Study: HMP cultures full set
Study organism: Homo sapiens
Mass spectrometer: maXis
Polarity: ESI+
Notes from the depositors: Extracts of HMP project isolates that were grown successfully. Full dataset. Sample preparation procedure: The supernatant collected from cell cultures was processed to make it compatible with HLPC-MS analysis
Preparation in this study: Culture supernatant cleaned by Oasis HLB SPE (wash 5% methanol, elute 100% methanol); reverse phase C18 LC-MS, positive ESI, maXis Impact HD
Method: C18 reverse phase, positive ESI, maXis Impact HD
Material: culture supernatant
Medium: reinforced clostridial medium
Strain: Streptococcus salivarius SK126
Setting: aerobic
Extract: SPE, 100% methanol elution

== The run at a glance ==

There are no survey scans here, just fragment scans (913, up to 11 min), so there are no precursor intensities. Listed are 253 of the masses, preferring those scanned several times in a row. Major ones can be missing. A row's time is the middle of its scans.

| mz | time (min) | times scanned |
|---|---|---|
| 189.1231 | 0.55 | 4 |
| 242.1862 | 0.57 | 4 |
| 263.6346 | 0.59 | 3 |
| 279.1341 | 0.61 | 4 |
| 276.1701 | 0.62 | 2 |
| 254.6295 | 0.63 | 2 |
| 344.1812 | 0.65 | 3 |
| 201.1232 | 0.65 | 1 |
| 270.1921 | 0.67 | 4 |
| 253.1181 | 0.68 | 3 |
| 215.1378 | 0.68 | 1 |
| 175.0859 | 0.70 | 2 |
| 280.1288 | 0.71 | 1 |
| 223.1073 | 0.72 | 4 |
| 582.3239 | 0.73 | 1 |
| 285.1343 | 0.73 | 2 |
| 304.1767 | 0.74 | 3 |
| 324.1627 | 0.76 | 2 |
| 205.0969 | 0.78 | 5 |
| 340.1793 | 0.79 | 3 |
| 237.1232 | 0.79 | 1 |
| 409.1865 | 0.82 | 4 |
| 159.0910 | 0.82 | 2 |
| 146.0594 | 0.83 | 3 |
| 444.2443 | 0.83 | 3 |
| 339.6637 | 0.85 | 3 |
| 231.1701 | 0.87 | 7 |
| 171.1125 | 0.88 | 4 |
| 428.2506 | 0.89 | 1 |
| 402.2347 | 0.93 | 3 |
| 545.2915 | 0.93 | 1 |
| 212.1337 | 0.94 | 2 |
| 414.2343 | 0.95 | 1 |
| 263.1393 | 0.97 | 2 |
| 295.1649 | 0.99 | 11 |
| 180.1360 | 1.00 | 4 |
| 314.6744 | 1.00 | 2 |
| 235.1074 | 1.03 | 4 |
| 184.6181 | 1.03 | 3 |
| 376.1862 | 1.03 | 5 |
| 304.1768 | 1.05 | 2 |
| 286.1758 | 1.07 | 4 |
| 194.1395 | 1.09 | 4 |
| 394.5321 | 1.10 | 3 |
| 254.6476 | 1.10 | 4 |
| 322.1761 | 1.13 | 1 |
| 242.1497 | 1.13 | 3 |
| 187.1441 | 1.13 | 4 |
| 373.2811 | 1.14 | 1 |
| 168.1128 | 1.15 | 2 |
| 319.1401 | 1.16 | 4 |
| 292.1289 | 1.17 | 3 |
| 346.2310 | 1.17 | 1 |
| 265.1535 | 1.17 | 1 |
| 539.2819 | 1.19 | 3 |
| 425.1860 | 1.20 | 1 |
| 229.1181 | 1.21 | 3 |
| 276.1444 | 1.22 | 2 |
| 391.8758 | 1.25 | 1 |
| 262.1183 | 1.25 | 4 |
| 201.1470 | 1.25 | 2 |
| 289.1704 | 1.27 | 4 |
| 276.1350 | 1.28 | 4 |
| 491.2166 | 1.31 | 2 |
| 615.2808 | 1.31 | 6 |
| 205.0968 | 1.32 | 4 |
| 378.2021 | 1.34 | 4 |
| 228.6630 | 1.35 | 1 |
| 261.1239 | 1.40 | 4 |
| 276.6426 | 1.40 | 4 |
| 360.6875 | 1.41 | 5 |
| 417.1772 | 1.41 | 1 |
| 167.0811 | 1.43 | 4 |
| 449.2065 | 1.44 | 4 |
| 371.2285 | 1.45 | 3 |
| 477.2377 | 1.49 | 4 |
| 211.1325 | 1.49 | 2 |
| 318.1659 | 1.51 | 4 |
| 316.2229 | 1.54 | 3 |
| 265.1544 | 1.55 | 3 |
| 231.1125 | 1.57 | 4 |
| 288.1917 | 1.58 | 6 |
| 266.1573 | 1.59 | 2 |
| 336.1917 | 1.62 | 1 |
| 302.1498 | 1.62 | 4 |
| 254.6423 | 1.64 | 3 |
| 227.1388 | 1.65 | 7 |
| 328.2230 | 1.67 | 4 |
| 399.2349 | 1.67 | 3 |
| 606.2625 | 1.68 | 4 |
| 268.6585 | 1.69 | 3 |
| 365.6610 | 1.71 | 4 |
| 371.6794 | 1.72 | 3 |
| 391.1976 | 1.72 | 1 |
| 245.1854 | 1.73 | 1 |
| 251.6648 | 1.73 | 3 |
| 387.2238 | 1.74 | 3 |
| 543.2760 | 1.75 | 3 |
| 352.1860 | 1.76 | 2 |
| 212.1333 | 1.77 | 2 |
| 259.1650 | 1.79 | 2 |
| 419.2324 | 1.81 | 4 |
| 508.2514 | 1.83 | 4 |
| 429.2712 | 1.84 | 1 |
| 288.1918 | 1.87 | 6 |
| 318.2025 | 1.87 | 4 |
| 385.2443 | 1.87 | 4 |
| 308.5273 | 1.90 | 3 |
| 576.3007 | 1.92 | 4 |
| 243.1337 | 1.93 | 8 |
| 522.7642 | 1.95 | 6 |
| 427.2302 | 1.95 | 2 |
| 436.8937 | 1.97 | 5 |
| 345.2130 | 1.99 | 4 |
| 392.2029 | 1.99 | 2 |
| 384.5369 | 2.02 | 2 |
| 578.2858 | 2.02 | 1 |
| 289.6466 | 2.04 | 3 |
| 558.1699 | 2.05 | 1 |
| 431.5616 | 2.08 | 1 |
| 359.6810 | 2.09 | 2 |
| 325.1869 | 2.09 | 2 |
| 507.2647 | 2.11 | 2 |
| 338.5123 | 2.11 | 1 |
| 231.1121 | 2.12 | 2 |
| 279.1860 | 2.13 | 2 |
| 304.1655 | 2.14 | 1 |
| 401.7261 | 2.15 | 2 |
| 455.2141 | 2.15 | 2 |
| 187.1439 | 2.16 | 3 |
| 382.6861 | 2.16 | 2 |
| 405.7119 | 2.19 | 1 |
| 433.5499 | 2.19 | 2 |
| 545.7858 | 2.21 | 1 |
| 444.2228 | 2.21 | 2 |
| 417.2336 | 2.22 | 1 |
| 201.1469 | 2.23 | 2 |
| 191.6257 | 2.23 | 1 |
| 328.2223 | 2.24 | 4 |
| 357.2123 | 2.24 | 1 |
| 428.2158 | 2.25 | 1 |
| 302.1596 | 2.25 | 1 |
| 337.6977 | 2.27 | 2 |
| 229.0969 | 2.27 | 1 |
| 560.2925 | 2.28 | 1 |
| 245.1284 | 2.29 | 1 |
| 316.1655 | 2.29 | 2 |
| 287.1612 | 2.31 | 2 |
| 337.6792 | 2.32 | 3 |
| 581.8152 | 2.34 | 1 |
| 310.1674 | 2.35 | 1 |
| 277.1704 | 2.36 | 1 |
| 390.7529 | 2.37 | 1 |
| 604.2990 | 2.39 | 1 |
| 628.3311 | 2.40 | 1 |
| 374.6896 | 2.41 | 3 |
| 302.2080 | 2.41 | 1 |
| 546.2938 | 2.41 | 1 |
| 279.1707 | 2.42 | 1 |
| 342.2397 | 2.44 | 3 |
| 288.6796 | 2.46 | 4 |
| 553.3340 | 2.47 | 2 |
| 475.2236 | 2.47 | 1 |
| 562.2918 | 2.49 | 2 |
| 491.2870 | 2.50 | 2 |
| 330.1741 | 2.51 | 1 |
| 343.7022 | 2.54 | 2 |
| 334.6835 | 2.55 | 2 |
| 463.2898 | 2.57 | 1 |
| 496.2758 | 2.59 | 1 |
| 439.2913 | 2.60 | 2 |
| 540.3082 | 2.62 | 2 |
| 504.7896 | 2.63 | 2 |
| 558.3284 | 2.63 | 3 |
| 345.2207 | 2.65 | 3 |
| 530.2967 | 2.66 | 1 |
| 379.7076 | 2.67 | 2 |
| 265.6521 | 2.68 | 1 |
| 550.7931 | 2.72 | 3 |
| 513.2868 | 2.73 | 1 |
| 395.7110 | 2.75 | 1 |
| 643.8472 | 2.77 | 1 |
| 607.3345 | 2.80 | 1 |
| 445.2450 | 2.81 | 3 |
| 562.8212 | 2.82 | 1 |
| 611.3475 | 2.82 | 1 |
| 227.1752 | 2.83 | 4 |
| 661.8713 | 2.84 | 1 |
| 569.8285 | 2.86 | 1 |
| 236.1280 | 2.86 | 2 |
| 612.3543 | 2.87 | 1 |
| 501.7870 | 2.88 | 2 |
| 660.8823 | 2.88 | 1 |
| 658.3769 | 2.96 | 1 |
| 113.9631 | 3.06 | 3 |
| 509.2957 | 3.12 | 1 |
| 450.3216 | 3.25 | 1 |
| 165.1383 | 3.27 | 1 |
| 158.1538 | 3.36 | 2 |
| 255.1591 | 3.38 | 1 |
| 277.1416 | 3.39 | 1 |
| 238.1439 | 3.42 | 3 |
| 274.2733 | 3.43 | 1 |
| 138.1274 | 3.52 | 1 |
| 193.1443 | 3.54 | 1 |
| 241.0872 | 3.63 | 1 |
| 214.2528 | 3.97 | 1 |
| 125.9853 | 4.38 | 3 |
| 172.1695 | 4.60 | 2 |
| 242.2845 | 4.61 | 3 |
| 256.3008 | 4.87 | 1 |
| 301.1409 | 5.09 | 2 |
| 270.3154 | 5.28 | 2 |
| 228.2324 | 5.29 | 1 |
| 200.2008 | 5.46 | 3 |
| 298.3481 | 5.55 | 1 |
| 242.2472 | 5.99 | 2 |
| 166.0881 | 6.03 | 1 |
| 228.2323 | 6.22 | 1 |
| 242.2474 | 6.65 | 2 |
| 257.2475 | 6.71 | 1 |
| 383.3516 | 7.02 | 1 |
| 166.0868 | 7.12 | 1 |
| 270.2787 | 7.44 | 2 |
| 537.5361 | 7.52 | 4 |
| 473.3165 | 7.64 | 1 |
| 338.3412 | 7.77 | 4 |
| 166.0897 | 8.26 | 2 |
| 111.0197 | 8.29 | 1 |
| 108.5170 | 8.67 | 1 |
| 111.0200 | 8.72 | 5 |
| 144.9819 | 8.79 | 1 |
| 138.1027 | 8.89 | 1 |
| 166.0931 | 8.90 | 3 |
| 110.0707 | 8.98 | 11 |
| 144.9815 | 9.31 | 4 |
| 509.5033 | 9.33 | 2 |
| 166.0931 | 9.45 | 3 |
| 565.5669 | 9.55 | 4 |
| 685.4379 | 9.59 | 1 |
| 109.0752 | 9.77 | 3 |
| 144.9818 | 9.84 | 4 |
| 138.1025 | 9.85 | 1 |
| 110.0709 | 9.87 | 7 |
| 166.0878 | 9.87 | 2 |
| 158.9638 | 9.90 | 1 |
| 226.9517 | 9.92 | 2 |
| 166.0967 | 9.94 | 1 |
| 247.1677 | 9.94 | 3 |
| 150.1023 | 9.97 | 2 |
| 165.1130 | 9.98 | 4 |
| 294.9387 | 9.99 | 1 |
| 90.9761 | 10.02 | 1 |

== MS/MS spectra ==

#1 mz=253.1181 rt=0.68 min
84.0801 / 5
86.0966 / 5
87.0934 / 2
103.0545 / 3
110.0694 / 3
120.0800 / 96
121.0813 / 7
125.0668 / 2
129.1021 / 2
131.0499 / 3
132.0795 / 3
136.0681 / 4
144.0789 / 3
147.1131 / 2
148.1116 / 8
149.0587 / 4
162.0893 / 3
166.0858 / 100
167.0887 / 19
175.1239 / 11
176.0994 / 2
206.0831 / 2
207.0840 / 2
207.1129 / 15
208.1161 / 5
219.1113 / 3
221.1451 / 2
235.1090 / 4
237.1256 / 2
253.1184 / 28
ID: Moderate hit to Ser-phe, NC(CO)C(=O)NC(Cc1ccccc1)C(=O)O; C12H16N2O4 as [M+H]+. The formula is firmer than the structure.
Peaks: m/z 84.0801 C5H10N+ (C7H7NO4 lost) | m/z 86.0966 C5H12N+ (C7H5NO4 lost) | m/z 144.0789 C10H10N+ (C2H7NO4 lost) | m/z 149.0587 C9H9O2+ (C3H8N2O2 lost) | m/z 162.0893 C10H12NO+ (C2H5NO3 lost) | m/z 166.0858 C9H12NO2+ (C3H5NO2 lost) | m/z 207.1129 C11H15N2O2+ (CH2O2 lost) | m/z 253.1184 C12H17N2O4+ precursor

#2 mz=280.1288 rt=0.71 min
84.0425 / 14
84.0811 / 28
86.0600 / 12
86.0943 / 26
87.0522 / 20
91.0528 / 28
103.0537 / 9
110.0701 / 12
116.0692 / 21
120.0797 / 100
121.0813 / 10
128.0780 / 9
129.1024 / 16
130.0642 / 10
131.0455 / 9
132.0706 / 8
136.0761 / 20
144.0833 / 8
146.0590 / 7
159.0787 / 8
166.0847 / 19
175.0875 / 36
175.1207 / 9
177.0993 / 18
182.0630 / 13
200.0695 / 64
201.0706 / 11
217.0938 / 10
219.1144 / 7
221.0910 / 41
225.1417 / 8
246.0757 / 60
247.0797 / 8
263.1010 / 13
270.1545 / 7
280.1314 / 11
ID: Tentative: asparaginyl-phenylalanine (C13H17N3O4, [M+H]+), O=C(NC(Cc1ccccc1)C(=O)O)C(N)CC(N)=O, or a close isomer.
Peaks: m/z 84.0811 C5H10N+ (C8H8N2O4 lost) | m/z 91.0528 C7H7+ (C6H11N3O4 lost) | m/z 103.0537 C8H7+ (C5H11N3O4 lost) | m/z 130.0642 C9H8N+ (C4H10N2O4 lost) | m/z 131.0455 C4H7N2O3+ (C9H11NO lost) | m/z 166.0847 C9H12NO2+ (C4H6N2O2 lost) | m/z 200.0695 C12H10NO2+ | m/z 221.0910 C11H13N2O3+ (C2H5NO lost) | m/z 263.1010 C13H15N2O4+ (NH3 lost)

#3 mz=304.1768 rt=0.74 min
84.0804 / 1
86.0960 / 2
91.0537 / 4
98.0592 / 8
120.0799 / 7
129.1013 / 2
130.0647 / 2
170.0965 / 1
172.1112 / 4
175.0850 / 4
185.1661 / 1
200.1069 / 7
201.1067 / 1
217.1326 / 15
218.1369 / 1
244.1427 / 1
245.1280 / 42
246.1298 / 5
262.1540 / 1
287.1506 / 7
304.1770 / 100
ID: [M+H]+ of C15H21N5O2; probably N=C(N)NCCCC1NC(=O)C(Cc2ccccc2)NC1=O or a near isomer.
Peaks: m/z 86.0960 C5H12N+ | m/z 91.0537 C7H7+ | m/z 98.0592 C5H8NO+ | m/z 130.0647 C9H8N+ (C6H14N4O2 lost) | m/z 172.1112 C12H14N+ (C3H8N4O2 lost) | m/z 175.0850 C10H11N2O+ (C5H11N3O lost) | m/z 200.1069 C13H14NO+ (C2H8N4O lost) | m/z 217.1326 C13H17N2O+ (C2H5N3O lost) | m/z 245.1280 C14H17N2O2+ (CH5N3 lost) | m/z 287.1506 C15H19N4O2+ (NH3 lost) | m/z 304.1770 C15H22N5O2+ precursor

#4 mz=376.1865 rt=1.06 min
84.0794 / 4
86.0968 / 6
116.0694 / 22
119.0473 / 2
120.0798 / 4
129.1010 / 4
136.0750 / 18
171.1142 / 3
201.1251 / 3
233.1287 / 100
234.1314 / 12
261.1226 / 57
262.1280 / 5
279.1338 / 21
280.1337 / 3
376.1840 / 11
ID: [M+H]+ of C19H25N3O5; probably Pro-Tyr-Pro, O=C(NC(Cc1ccc(O)cc1)C(=O)N1CCCC1C(=O)O)C1CCCN1 or a near isomer.
Peaks: m/z 84.0794 C5H10N+ | m/z 86.0968 C5H12N+ | m/z 116.0694 C5H10NO2+ | m/z 136.0750 C8H10NO+ | m/z 233.1287 C13H17N2O2+ (C6H9NO3 lost) | m/z 261.1226 C14H17N2O3+ (C5H9NO2 lost) | m/z 279.1338 C14H19N2O4+ (C5H7NO lost) | m/z 376.1840 C19H26N3O5+ precursor

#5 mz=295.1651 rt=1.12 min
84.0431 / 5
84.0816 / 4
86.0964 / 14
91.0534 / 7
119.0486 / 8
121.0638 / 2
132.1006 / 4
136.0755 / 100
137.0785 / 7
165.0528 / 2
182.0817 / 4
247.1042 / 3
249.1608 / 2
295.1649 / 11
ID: C15H22N2O4, seen as [M+H]+. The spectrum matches H-Tyr-Leu-OH, CC(C)CC(NC(=O)C(N)Cc1ccc(O)cc1)C(=O)O (MSI level 2). Alternative with the same formula: H-Tyr-Ile-OH (CCC(C)C(NC(=O)C(N)Cc1ccc(O)cc1)C(=O)O).
Peaks: m/z 84.0431 C4H6NO+ | m/z 84.0816 C5H10N+ | m/z 86.0964 C5H12N+ | m/z 91.0534 C7H7+ | m/z 119.0486 C8H7O+ (C7H16N2O3 lost) | m/z 121.0638 C8H9O+ (C7H14N2O3 lost) | m/z 132.1006 C6H14NO2+ (C9H9NO2 lost) | m/z 136.0755 C8H10NO+ (C7H13NO3 lost) | m/z 295.1649 C15H23N2O4+ precursor

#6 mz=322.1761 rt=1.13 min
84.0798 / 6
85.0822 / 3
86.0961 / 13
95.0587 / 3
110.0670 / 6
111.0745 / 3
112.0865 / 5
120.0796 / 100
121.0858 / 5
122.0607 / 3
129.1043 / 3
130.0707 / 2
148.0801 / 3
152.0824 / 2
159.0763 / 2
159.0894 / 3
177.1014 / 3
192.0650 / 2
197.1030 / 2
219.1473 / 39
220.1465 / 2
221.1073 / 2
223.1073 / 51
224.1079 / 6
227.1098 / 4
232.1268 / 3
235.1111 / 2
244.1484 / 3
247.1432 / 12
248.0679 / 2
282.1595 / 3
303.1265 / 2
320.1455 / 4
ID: [M+H]+ of C16H23N3O4; probably Val-Phe-Gly, CC(C)C(N)C(=O)NC(Cc1ccccc1)C(=O)NCC(=O)O or a near isomer. Class: Polypeptides.
Peaks: m/z 84.0798 C5H10N+ | m/z 86.0961 C5H12N+ | m/z 112.0865 C5H10N3+ | m/z 219.1473 C13H19N2O+ (C3H5NO3 lost) | m/z 223.1073 C11H15N2O3+ (C5H9NO lost) | m/z 247.1432 C14H19N2O2+ (C2H5NO2 lost)

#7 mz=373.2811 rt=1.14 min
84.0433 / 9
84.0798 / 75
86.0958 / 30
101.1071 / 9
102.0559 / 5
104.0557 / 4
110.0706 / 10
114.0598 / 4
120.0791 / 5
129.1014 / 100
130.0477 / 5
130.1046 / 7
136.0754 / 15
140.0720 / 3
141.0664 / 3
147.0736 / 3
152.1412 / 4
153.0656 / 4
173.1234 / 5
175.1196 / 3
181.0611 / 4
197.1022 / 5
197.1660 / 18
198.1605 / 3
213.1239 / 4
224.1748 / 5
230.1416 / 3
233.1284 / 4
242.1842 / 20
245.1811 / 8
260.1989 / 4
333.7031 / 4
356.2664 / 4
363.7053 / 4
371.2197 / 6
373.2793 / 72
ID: Tentatively Lys-Ile-Leu, CCC(C)C(NC(=O)C(N)CCCCN)C(=O)NC(CC(C)C)C(=O)O or a related isomer (C18H36N4O4, [M+H]+).
Peaks: m/z 84.0433 C4H6NO+ | m/z 84.0798 C5H10N+ | m/z 86.0958 C5H12N+ | m/z 101.1071 C5H13N2+ | m/z 110.0706 C5H8N3+ | m/z 136.0754 C8H10NO+ | m/z 197.1022 C8H13N4O2+ | m/z 224.1748 C12H22N3O+ (C6H15NO3 lost) | m/z 242.1842 C12H24N3O2+ (C6H13NO2 lost) | m/z 373.2793 C18H37N4O4+ precursor

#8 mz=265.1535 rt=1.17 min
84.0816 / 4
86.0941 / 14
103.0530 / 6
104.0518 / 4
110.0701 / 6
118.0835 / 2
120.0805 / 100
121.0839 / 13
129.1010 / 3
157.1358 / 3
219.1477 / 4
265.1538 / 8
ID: Phenylalanylvaline, CC(C)C(NC(=O)C(N)Cc1ccccc1)C(=O)O or a close isomer (C14H20N2O3, [M+H]+). Class: Carboxylic acids and derivatives.
Peaks: m/z 84.0816 C5H10N+ (C9H11NO3 lost) | m/z 103.0530 C8H7+ (C6H14N2O3 lost) | m/z 219.1477 C13H19N2O+ (CH2O2 lost) | m/z 265.1538 C14H21N2O3+ precursor

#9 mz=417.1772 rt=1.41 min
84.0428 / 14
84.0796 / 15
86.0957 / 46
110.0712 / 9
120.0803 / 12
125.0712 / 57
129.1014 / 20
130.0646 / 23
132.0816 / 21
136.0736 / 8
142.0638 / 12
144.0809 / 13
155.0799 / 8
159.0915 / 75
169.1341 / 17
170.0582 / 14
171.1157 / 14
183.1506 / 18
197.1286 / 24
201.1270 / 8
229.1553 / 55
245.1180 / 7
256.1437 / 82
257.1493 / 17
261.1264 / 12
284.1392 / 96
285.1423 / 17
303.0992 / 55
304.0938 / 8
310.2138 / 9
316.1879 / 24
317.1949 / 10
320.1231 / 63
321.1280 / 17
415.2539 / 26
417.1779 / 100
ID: [M+H]+ of C20H24N4O6; probably O=C(O)CC(NC(=O)C(Cc1c[nH]c2ccccc12)NC(=O)C1CCCN1)C(=O)O or a near isomer.
Peaks: m/z 84.0796 C5H10N+ | m/z 86.0957 C5H12N+ | m/z 110.0712 C5H8N3+ | m/z 125.0712 C6H9N2O+ | m/z 130.0646 C9H8N+ | m/z 142.0638 C10H8N+ | m/z 144.0809 C10H10N+ | m/z 155.0799 C7H11N2O2+ | m/z 159.0915 C10H11N2+ | m/z 171.1157 C13H15+ | m/z 197.1286 C10H17N2O2+ | m/z 201.1270 C14H17O+ | m/z 256.1437 C15H18N3O+ (C5H7NO5 lost) | m/z 284.1392 C16H18N3O2+ (C4H7NO4 lost) | m/z 303.0992 C18H13N3O2+• | m/z 316.1879 C17H24N4O2+• | m/z 317.1949 C17H25N4O2+ (C3O4 lost) | m/z 320.1231 C15H18N3O5+ (C5H7NO lost) | m/z 417.1779 C20H25N4O6+ precursor

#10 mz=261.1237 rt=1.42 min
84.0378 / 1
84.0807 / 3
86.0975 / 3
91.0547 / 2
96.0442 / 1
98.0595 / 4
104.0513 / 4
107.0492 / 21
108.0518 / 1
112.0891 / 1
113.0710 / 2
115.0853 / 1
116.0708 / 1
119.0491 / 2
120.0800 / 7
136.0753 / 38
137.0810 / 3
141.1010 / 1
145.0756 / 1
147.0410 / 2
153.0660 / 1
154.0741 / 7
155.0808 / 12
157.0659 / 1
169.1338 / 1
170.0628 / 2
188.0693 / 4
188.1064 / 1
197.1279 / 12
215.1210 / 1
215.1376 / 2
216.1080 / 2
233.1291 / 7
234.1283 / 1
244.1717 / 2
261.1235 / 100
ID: cyclo(tyrosyl-prolyl), O=C1NC(Cc2ccc(O)cc2)C(=O)N2CCCC12 or a close isomer (C14H16N2O3, [M+H]+). Class: Carboxylic acids and derivatives.
Peaks: m/z 84.0807 C5H10N+ (C9H7NO3 lost) | m/z 91.0547 C7H7+ (C7H10N2O3 lost) | m/z 98.0595 C5H8NO+ (C9H9NO2 lost) | m/z 107.0492 C7H7O+ (C7H10N2O2 lost) | m/z 113.0710 C5H9N2O+ (C9H8O2 lost) | m/z 119.0491 C8H7O+ (C6H10N2O2 lost) | m/z 136.0753 C8H10NO+ (C6H7NO2 lost) | m/z 154.0741 C7H10N2O2+• | m/z 155.0808 C7H11N2O2+ (C7H6O lost) | m/z 188.0693 C11H10NO2+ (C3H7NO lost) | m/z 233.1291 C13H17N2O2+ (CO lost) | m/z 261.1235 C14H17N2O3+ precursor

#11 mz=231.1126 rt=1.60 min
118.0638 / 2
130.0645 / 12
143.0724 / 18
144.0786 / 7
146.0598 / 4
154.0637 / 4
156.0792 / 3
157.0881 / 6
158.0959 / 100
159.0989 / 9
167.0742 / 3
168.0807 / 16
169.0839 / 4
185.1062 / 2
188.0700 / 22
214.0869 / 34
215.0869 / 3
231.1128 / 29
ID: [M+H]+ of Tetrahydroharman-3-carboxylic acid (C13H14N2O2); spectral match. CC1NC(C(=O)O)Cc2c1[nH]c1ccccc21. Class: Alkaloids and derivatives / Harmala alkaloids.
Peaks: m/z 118.0638 C8H8N+ (C5H7NO2 lost) | m/z 130.0645 C9H8N+ indolylmethyl (quinolinium) | m/z 143.0724 C10H9N+• | m/z 146.0598 C9H8NO+ (C4H7NO lost) | m/z 154.0637 C11H8N+ (C2H7NO2 lost) | m/z 156.0792 C11H10N+ (C2H5NO2 lost) | m/z 158.0959 C11H12N+ (C2H3NO2 lost) | m/z 168.0807 C12H10N+ (CH5NO2 lost) | m/z 185.1062 C12H13N2+ (CH2O2 lost) | m/z 188.0700 C11H10NO2+ (C2H5N lost) | m/z 214.0869 C13H12NO2+ (NH3 lost) | m/z 231.1128 C13H15N2O2+ precursor

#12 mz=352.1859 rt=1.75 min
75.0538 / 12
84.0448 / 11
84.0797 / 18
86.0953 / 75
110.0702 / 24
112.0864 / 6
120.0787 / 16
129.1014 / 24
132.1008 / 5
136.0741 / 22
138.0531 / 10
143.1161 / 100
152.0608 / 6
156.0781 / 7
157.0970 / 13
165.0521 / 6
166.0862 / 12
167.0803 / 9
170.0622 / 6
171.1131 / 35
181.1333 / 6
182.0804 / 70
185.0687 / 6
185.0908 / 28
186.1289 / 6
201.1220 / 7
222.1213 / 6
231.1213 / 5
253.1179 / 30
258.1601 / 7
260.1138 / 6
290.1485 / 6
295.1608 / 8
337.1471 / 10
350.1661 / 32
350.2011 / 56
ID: Tentatively Gly-Leu-Tyr, CC(C)CC(NC(=O)CN)C(=O)NC(Cc1ccc(O)cc1)C(=O)O or a related isomer (C17H25N3O5, [M+H]+).
Possible structures for C17H25N3O5 [M+H]+ (probability): Gly-Leu-Tyr, CC(C)CC(NC(=O)CN)C(=O)NC(Cc1ccc(O)cc1)C(=O)O 0.29 | Gly-Ile-Tyr, CCC(C)C(NC(=O)CN)C(=O)NC(Cc1ccc(O)cc1)C(=O)O 0.16 | not listed 0.55
Peaks: m/z 75.0538 C2H7N2O+ | m/z 84.0448 C4H6NO+ | m/z 84.0797 C5H10N+ | m/z 86.0953 C5H12N+ | m/z 110.0702 C5H8N3+ | m/z 112.0864 C5H10N3+ | m/z 132.1008 C6H14NO2+ | m/z 136.0741 C8H10NO+ | m/z 138.0531 C7H8NO2+ | m/z 143.1161 C7H15N2O+ | m/z 157.0970 C7H13N2O2+ (C10H13NO3 lost) | m/z 166.0862 C9H12NO2+ (C8H14N2O3 lost) | m/z 167.0803 C8H11N2O2+ (C9H15NO3 lost) | m/z 171.1131 C8H15N2O2+ (C9H11NO3 lost) | m/z 181.1333 C10H17N2O+ (C7H9NO4 lost) | m/z 182.0804 C9H12NO3+ (C8H14N2O2 lost) | m/z 185.0687 C11H9N2O+ | m/z 185.0908 C8H13N2O3+ (C9H13NO2 lost) | m/z 201.1220 C9H17N2O3+ (C8H9NO2 lost) | m/z 222.1213 C11H16N3O2+ (C6H10O3 lost) | m/z 231.1213 C11H19O5+ (C6H7N3 lost) | m/z 253.1179 C12H17N2O4+ (C5H9NO lost) | m/z 258.1601 C15H20N3O+ (C2H6O4 lost) | m/z 290.1485 C15H20N3O3+ (C2H6O2 lost)

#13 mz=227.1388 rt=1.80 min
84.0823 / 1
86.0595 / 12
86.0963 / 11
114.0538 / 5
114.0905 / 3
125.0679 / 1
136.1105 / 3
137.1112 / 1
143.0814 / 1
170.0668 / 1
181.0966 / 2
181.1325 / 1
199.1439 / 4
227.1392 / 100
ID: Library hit: cyclo(L-Leu-L-4-Hyp); C11H18N2O3; [M+H]+; CC(C)CC1NC(=O)C2CC(O)CN2C1=O. Regioisomers cannot be ruled out by MS2.
Peaks: m/z 86.0595 C4H8NO+ (C7H11NO2 lost) | m/z 86.0963 C5H12N+ (C6H7NO3 lost) | m/z 114.0538 C5H8NO2+ (C6H11NO lost) | m/z 114.0905 C6H12NO+ (C5H7NO2 lost) | m/z 136.1105 C9H14N+ (C2H5NO3 lost) | m/z 143.0814 C6H11N2O2+ (C5H8O lost) | m/z 181.1325 C10H17N2O+ (CH2O2 lost) | m/z 199.1439 C10H19N2O2+ (CO lost) | m/z 227.1392 C11H19N2O3+ precursor

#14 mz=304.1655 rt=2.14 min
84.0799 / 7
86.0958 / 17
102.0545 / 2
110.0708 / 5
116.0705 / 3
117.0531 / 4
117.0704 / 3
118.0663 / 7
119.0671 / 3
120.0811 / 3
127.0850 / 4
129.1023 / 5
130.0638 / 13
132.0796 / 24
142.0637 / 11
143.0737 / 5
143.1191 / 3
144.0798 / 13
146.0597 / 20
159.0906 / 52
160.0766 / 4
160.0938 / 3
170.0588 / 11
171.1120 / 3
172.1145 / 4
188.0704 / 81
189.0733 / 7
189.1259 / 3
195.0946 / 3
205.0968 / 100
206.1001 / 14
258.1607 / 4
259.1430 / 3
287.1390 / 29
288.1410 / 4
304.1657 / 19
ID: Tentatively tryptophylvaline, CC(C)C(NC(=O)C(N)Cc1c[nH]c2ccccc12)C(=O)O or a related isomer (C16H21N3O3, [M+H]+). Class: Carboxylic acids and derivatives.
Peaks: m/z 84.0799 C5H10N+ | m/z 86.0958 C5H12N+ | m/z 110.0708 C5H8N3+ (C11H14O3 lost) | m/z 117.0531 C5H9O3+ (C11H13N3 lost) | m/z 127.0850 C6H11N2O+ (C10H11NO2 lost) | m/z 130.0638 C9H8N+ (C7H14N2O3 lost) | m/z 132.0796 C9H10N+ (C7H12N2O3 lost) | m/z 142.0637 C10H8N+ (C6H14N2O3 lost) | m/z 144.0798 C10H10N+ (C6H12N2O3 lost) | m/z 146.0597 C9H8NO+ (C7H14N2O2 lost) | m/z 159.0906 C10H11N2+ (C6H11NO3 lost) | m/z 170.0588 C11H8NO+ (C5H14N2O2 lost) | m/z 188.0704 C11H10NO2+ (C5H12N2O lost) | m/z 205.0968 C11H13N2O2+ (C5H9NO lost) | m/z 258.1607 C15H20N3O+ (CH2O2 lost) | m/z 287.1390 C16H19N2O3+ (NH3 lost) | m/z 304.1657 C16H22N3O3+ precursor

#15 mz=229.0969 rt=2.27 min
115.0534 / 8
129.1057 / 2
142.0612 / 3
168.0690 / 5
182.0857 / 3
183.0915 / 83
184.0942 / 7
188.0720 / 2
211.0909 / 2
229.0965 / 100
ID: Tentatively CC1=NC(C(=O)O)Cc2c1[nH]c1ccccc21 (C13H12N2O2, [M+H]+). A better scan would help confirm this.
Possible structures for C13H12N2O2 [M+H]+ (probability): CC1=NC(C(=O)O)Cc2c1[nH]c1ccccc21 0.56 | not listed 0.44
Peaks: m/z 115.0534 C9H7+ (C4H6N2O2 lost) | m/z 183.0915 C12H11N2+ (CH2O2 lost) | m/z 229.0965 C13H13N2O2+ precursor

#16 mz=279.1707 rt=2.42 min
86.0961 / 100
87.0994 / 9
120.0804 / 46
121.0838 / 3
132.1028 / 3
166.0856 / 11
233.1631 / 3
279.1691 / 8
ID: Tentatively H-Leu-Phe-OH, CC(C)CC(N)C(=O)NC(Cc1ccccc1)C(=O)O or a related isomer (C15H22N2O3, [M+H]+). Class: Carboxylic acids and derivatives.
Peaks: m/z 86.0961 C5H12N+ (C10H11NO3 lost) | m/z 166.0856 C9H12NO2+ (C6H11NO lost) | m/z 279.1691 C15H23N2O3+ precursor

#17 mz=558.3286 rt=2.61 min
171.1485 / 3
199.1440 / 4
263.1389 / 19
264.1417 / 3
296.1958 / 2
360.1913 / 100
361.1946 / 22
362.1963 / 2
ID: [M+H]+ of C29H43N5O6; probably CC(C)C(N)C(=O)NC(C(=O)N1CCCC1C(=O)N1CCCC1C(=O)NC(Cc1ccccc1)C(=O)O)C(C)C or a near isomer.
Peaks: m/z 263.1389 C14H19N2O3+ | m/z 360.1913 C19H26N3O4+ (C10H18N2O2 lost)

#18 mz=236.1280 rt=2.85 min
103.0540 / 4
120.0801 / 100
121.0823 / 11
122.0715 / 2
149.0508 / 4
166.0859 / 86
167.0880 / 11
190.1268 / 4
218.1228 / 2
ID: Phe-C4:0, C13H17NO3, [M+H]+, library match (level 2). SMILES N(C(=O)CCC)C(Cc1ccccc1)C(=O)O.
Peaks: m/z 103.0540 C8H7+ (C5H11NO3 lost) | m/z 166.0859 C9H12NO2+ (piece *NC(Cc1ccccc1)C(=O)O)

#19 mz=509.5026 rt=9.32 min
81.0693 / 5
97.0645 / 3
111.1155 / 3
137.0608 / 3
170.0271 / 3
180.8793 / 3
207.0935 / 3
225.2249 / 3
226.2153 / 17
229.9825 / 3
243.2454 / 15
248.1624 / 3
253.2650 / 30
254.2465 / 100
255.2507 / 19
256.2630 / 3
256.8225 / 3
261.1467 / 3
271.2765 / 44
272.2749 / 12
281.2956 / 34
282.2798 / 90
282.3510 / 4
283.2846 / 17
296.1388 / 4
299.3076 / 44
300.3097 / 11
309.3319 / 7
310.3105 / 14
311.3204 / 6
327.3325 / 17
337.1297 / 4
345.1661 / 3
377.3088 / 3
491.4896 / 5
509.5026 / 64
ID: [M+H]+ of C32H64N2O2; probably N-[2-(tetradecanoylamino)ethyl]hexadecanamide, CCCCCCCCCCCCCCCC(=O)NCCNC(=O)CCCCCCCCCCCCC or a near isomer. Class: Fatty Acyls. A better scan would help confirm this.
Peaks: m/z 81.0693 C6H9+ | m/z 226.2153 C14H28NO+ | m/z 254.2465 C16H32NO+ | m/z 281.2956 C18H37N2+ | m/z 282.2798 C18H36NO+ | m/z 310.3105 C20H40NO+ (C12H25NO lost) | m/z 491.4896 C32H63N2O+ (H2O lost) | m/z 509.5026 C32H65N2O2+ precursor

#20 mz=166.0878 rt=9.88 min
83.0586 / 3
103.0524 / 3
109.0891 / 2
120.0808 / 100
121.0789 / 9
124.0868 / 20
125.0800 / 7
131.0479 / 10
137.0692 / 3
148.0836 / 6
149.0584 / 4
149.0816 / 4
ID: Likely Phenylalanine, NC(Cc1ccccc1)C(=O)O (C9H11NO2, [M+H]+).
Possible structures for C9H11NO2 [M+H]+ (probability): Phenylalanine, NC(Cc1ccccc1)C(=O)O 0.89 | not listed 0.11
Peaks: m/z 131.0479 C9H7O+ (H2O + NH3 lost)

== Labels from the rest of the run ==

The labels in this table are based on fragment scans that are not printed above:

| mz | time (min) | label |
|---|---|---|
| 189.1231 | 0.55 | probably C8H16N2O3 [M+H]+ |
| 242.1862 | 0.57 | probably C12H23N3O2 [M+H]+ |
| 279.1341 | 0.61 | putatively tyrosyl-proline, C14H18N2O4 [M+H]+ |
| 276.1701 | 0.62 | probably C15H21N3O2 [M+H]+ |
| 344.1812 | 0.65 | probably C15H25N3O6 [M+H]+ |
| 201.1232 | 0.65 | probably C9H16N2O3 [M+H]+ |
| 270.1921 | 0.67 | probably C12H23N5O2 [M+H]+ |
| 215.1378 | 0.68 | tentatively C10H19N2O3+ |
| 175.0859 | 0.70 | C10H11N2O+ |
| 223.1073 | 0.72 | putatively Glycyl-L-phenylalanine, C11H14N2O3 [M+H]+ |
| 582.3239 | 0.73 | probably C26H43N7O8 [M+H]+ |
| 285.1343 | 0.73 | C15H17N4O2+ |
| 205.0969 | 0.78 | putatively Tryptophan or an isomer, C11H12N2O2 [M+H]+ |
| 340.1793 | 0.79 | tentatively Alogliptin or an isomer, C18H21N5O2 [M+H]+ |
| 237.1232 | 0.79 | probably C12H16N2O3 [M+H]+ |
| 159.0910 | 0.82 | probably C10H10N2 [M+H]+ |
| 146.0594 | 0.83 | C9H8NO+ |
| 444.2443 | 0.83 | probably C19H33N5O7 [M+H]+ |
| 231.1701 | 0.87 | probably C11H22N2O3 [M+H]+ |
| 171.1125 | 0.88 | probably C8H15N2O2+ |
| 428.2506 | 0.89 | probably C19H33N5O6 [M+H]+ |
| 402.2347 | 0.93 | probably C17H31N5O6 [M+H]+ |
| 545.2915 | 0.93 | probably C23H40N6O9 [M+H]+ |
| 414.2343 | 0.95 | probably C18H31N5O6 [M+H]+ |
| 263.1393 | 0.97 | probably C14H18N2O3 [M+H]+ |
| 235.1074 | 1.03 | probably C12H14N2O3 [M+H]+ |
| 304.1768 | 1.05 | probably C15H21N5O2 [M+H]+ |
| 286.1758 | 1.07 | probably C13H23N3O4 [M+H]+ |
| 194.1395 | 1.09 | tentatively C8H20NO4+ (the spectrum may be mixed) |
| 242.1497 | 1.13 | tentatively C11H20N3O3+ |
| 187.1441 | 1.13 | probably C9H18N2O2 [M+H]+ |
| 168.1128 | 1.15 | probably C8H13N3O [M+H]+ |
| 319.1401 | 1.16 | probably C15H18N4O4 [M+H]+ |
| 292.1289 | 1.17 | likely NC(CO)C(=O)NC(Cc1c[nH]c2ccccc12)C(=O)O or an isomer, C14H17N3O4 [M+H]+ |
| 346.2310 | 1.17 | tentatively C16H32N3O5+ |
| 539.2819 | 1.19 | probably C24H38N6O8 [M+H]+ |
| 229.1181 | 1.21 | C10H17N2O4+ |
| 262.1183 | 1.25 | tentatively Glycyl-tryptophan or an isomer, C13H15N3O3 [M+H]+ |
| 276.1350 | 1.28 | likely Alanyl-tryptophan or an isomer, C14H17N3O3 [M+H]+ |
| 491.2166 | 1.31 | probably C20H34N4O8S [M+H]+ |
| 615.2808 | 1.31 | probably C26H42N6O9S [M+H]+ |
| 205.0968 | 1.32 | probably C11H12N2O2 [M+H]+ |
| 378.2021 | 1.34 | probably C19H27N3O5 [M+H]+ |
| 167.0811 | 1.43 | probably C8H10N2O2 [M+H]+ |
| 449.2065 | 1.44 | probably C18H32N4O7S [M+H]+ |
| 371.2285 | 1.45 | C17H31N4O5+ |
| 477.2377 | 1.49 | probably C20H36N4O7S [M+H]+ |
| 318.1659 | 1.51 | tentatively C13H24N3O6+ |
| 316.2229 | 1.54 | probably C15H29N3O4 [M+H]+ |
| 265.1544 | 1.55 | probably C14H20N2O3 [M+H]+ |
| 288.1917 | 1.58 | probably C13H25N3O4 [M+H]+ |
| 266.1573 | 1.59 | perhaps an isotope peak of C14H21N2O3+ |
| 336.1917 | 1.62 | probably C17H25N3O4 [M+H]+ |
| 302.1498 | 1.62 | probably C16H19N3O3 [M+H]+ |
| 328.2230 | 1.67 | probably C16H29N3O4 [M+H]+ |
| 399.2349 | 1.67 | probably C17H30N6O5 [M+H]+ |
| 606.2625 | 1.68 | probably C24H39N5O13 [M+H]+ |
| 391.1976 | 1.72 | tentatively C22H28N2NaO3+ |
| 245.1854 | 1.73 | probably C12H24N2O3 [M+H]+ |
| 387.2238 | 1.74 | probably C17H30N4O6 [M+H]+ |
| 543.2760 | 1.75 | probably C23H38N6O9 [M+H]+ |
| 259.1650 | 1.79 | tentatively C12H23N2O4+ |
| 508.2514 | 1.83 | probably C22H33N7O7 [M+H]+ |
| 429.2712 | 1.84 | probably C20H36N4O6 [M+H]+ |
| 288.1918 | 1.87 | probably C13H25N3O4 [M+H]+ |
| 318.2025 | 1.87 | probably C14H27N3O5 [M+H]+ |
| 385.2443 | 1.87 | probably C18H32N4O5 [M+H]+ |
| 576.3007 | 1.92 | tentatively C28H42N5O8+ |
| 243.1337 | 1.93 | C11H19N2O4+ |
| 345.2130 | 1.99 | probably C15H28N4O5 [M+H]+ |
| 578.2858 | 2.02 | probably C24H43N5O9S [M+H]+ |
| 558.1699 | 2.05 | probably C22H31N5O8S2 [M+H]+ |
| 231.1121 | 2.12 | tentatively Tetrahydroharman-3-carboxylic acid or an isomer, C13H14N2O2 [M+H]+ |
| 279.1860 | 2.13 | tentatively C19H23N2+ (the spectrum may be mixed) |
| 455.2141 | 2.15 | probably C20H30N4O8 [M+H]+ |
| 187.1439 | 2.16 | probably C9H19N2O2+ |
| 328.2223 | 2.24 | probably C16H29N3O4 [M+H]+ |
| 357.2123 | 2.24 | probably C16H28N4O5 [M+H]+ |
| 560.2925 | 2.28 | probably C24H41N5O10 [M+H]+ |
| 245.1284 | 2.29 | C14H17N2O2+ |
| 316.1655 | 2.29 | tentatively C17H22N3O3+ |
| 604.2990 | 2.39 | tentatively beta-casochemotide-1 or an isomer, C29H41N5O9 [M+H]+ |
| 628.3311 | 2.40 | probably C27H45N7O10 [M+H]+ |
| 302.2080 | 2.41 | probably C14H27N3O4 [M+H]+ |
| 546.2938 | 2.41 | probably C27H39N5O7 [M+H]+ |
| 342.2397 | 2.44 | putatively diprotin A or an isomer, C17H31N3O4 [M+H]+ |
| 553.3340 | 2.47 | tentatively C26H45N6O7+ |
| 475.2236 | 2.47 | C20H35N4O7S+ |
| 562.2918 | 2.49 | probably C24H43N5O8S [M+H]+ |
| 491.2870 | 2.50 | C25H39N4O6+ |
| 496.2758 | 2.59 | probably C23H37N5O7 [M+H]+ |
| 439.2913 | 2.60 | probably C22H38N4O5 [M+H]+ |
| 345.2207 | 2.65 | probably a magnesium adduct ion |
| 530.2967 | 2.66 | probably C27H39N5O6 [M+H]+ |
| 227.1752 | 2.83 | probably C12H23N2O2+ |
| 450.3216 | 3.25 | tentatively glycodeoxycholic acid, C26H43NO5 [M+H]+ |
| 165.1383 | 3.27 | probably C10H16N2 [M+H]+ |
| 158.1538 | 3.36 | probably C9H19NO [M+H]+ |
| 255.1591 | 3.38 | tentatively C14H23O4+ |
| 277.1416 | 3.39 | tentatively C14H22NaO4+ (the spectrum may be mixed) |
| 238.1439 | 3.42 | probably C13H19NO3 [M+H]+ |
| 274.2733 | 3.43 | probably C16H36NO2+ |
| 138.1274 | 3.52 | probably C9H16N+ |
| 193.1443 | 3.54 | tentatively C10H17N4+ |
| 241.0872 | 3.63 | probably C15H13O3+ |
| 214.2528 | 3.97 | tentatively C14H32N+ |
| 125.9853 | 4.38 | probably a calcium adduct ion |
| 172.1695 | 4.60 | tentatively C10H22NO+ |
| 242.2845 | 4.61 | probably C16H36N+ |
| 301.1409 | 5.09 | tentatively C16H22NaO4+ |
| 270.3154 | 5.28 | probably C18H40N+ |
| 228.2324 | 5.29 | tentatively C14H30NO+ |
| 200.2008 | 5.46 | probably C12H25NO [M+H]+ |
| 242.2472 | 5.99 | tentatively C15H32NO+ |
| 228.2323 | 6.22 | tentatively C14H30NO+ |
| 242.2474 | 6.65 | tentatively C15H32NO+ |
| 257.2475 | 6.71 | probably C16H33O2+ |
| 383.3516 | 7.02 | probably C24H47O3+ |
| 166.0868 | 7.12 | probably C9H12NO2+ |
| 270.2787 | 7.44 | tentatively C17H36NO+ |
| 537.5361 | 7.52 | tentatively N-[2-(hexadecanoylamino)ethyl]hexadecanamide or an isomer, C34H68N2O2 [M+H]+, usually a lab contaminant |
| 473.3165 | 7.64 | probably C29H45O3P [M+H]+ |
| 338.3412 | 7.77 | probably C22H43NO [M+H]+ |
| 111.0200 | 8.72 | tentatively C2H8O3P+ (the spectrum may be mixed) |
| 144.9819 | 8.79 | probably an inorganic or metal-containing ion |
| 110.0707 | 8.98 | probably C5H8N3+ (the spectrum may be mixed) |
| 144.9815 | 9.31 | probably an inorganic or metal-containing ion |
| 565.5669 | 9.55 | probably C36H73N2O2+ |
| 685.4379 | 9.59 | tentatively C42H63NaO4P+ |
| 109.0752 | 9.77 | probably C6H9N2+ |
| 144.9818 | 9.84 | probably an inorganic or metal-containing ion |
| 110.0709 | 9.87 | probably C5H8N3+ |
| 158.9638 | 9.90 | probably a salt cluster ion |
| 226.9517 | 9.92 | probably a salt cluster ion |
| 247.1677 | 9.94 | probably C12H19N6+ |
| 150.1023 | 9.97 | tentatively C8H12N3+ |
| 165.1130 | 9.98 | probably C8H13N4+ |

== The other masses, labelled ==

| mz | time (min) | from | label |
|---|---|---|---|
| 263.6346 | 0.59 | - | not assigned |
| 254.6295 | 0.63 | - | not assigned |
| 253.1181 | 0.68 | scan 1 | tentatively Ser-phe or an isomer, C12H16N2O4 [M+H]+ |
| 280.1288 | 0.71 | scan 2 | tentatively asparaginyl-phenylalanine or an isomer, C13H17N3O4 [M+H]+ |
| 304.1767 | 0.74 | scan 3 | likely N=C(N)NCCCC1NC(=O)C(Cc2ccccc2)NC1=O or an isomer, C15H21N5O2 [M+H]+ |
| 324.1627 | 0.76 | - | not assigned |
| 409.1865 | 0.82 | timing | probably [2M+H]+ of the molecule that gives 205.0969 (putatively Tryptophan or an isomer) |
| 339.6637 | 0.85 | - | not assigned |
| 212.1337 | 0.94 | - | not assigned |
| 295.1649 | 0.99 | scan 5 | putatively H-Tyr-Leu-OH or an isomer, C15H22N2O4 [M+H]+ |
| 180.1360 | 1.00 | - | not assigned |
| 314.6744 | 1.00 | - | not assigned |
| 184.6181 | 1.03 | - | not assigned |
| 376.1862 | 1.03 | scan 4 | likely Pro-Tyr-Pro or an isomer, C19H25N3O5 [M+H]+ |
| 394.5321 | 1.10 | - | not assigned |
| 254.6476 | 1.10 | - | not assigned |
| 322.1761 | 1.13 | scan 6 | likely Val-Phe-Gly or an isomer, C16H23N3O4 [M+H]+ |
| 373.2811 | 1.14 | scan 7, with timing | tentatively Lys-Ile-Leu or an isomer, C18H36N4O4 [M+H]+, though it may just be [2M+H]+ of the molecule that gives 187.1441 (C9H18N2O2) |
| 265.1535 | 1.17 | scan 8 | Phenylalanylvaline or an isomer, C14H20N2O3 [M+H]+ |
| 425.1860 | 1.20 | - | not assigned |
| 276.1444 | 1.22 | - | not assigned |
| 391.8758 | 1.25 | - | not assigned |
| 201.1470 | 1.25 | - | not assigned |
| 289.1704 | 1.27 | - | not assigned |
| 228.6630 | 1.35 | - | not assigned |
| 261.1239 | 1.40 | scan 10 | cyclo(tyrosyl-prolyl) or an isomer, C14H16N2O3 [M+H]+ |
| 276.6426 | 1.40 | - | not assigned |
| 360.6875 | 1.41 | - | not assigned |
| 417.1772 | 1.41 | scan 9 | likely O=C(O)CC(NC(=O)C(Cc1c[nH]c2ccccc12)NC(=O)C1CCCN1)C(=O)O or an isomer, C20H24N4O6 [M+H]+ |
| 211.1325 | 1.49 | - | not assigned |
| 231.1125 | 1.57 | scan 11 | putatively Tetrahydroharman-3-carboxylic acid, C13H14N2O2 [M+H]+ |
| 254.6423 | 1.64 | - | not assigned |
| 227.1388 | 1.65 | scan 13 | putatively cyclo(L-Leu-L-4-Hyp) or an isomer, C11H18N2O3 [M+H]+ |
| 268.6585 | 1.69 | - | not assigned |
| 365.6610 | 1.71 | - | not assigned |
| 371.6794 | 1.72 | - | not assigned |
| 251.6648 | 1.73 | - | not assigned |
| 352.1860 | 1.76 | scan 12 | tentatively Gly-Leu-Tyr or an isomer, C17H25N3O5 [M+H]+ |
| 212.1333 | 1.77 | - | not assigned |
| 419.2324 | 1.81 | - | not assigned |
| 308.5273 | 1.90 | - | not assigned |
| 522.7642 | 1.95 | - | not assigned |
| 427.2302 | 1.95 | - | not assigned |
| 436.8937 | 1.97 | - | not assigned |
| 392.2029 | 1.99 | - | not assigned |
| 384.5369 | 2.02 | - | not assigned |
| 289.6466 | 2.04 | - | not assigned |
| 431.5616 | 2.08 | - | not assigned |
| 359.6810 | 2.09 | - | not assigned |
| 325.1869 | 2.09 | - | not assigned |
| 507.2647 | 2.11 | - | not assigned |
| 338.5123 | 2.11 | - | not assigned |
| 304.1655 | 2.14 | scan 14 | tentatively tryptophylvaline or an isomer, C16H21N3O3 [M+H]+ |
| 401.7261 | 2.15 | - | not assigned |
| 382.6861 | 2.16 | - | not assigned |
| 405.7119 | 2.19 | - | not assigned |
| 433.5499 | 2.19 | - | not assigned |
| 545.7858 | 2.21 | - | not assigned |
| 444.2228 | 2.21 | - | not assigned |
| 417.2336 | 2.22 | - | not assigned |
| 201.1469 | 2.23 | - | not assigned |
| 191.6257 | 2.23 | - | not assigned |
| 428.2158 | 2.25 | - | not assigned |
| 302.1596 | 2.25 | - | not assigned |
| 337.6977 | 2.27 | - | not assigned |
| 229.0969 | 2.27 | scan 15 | tentatively CC1=NC(C(=O)O)Cc2c1[nH]c1ccccc21, C13H12N2O2 [M+H]+ |
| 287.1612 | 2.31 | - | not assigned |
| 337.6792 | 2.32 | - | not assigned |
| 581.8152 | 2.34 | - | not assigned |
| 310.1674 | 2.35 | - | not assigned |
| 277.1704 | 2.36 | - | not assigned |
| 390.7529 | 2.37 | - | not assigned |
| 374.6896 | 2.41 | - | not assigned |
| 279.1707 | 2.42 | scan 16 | tentatively H-Leu-Phe-OH or an isomer, C15H22N2O3 [M+H]+ |
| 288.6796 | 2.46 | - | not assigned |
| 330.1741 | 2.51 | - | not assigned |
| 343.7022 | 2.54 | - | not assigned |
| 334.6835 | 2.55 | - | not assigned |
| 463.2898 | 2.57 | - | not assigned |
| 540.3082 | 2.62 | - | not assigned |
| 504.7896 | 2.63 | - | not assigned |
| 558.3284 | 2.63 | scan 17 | likely CC(C)C(N)C(=O)NC(C(=O)N1CCCC1C(=O)N1CCCC1C(=O)NC(Cc1ccccc1)C(=O)O)C(C)C or an isomer, C29H43N5O6 [M+H]+ |
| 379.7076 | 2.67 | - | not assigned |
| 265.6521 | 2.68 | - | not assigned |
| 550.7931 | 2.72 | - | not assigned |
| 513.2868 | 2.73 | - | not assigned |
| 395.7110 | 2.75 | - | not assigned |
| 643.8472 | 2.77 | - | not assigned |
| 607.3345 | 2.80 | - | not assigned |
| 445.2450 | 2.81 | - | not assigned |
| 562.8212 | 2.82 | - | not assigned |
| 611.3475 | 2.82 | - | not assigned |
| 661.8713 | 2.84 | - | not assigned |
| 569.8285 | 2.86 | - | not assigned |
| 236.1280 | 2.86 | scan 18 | putatively Phe-C4:0, C13H17NO3 [M+H]+ |
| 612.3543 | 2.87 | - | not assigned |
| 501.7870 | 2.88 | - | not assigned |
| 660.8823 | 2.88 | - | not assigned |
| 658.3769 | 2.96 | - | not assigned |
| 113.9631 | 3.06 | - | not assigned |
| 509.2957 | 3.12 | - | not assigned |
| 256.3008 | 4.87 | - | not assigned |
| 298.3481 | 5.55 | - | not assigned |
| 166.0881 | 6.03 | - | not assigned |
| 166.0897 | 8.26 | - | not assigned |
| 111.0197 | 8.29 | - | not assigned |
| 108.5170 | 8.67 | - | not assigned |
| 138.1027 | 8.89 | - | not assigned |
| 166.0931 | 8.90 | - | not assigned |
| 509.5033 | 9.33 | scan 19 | likely N-[2-(tetradecanoylamino)ethyl]hexadecanamide or an isomer, C32H64N2O2 [M+H]+, usually a lab contaminant |
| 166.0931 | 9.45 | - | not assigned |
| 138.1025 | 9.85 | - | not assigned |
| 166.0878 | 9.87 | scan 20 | likely Phenylalanine, C9H11NO2 [M+H]+ |
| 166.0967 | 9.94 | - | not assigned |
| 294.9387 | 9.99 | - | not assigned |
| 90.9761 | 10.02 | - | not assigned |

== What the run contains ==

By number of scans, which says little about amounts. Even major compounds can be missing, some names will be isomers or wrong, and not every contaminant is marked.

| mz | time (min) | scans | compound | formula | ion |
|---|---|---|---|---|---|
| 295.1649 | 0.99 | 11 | putatively H-Tyr-Leu-OH or an isomer | C15H22N2O4 | [M+H]+ |
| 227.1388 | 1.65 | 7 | putatively cyclo(L-Leu-L-4-Hyp) or an isomer | C11H18N2O3 | [M+H]+ |
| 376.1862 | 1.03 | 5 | likely Pro-Tyr-Pro or an isomer | C19H25N3O5 | [M+H]+ |
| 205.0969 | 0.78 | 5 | putatively Tryptophan or an isomer | C11H12N2O2 | [M+H]+ |
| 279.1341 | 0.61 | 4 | putatively tyrosyl-proline | C14H18N2O4 | [M+H]+ |
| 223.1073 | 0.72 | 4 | putatively Glycyl-L-phenylalanine | C11H14N2O3 | [M+H]+ |
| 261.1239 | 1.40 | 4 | cyclo(tyrosyl-prolyl) or an isomer | C14H16N2O3 | [M+H]+ |
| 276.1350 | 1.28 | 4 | likely Alanyl-tryptophan or an isomer | C14H17N3O3 | [M+H]+ |
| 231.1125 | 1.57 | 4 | putatively Tetrahydroharman-3-carboxylic acid | C13H14N2O2 | [M+H]+ |
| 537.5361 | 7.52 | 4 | tentatively N-[2-(hexadecanoylamino)ethyl]hexadecanamide or an isomer, usually a lab contaminant | C34H68N2O2 | [M+H]+ |
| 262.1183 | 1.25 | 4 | tentatively Glycyl-tryptophan or an isomer | C13H15N3O3 | [M+H]+ |
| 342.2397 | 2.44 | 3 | putatively diprotin A or an isomer | C17H31N3O4 | [M+H]+ |
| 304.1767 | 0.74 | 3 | likely N=C(N)NCCCC1NC(=O)C(Cc2ccccc2)NC1=O or an isomer | C15H21N5O2 | [M+H]+ |
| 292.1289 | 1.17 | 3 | likely NC(CO)C(=O)NC(Cc1c[nH]c2ccccc12)C(=O)O or an isomer | C14H17N3O4 | [M+H]+ |
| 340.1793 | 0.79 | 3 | tentatively Alogliptin or an isomer | C18H21N5O2 | [M+H]+ |
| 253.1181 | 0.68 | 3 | tentatively Ser-phe or an isomer | C12H16N2O4 | [M+H]+ |
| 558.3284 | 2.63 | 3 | likely CC(C)C(N)C(=O)NC(C(=O)N1CCCC1C(=O)N1CCCC1C(=O)NC(Cc1ccccc1)C(=O)O)C(C)C or an isomer | C29H43N5O6 | [M+H]+ |
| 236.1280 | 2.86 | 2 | putatively Phe-C4:0 | C13H17NO3 | [M+H]+ |
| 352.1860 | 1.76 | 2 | tentatively Gly-Leu-Tyr or an isomer | C17H25N3O5 | [M+H]+ |
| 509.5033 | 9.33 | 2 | likely N-[2-(tetradecanoylamino)ethyl]hexadecanamide or an isomer, usually a lab contaminant | C32H64N2O2 | [M+H]+ |
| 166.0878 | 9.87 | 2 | likely Phenylalanine | C9H11NO2 | [M+H]+ |
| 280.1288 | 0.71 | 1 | tentatively asparaginyl-phenylalanine or an isomer | C13H17N3O4 | [M+H]+ |
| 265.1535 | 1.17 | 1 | Phenylalanylvaline or an isomer | C14H20N2O3 | [M+H]+ |
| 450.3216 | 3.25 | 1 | tentatively glycodeoxycholic acid | C26H43NO5 | [M+H]+ |
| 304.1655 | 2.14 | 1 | tentatively tryptophylvaline or an isomer | C16H21N3O3 | [M+H]+ |
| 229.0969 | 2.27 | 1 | tentatively CC1=NC(C(=O)O)Cc2c1[nH]c1ccccc21 | C13H12N2O2 | [M+H]+ |
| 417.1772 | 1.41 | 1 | likely O=C(O)CC(NC(=O)C(Cc1c[nH]c2ccccc12)NC(=O)C1CCCN1)C(=O)O or an isomer | C20H24N4O6 | [M+H]+ |
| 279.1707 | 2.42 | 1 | tentatively H-Leu-Phe-OH or an isomer | C15H22N2O3 | [M+H]+ |
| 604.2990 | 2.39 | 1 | tentatively beta-casochemotide-1 or an isomer | C29H41N5O9 | [M+H]+ |
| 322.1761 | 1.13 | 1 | likely Val-Phe-Gly or an isomer | C16H23N3O4 | [M+H]+ |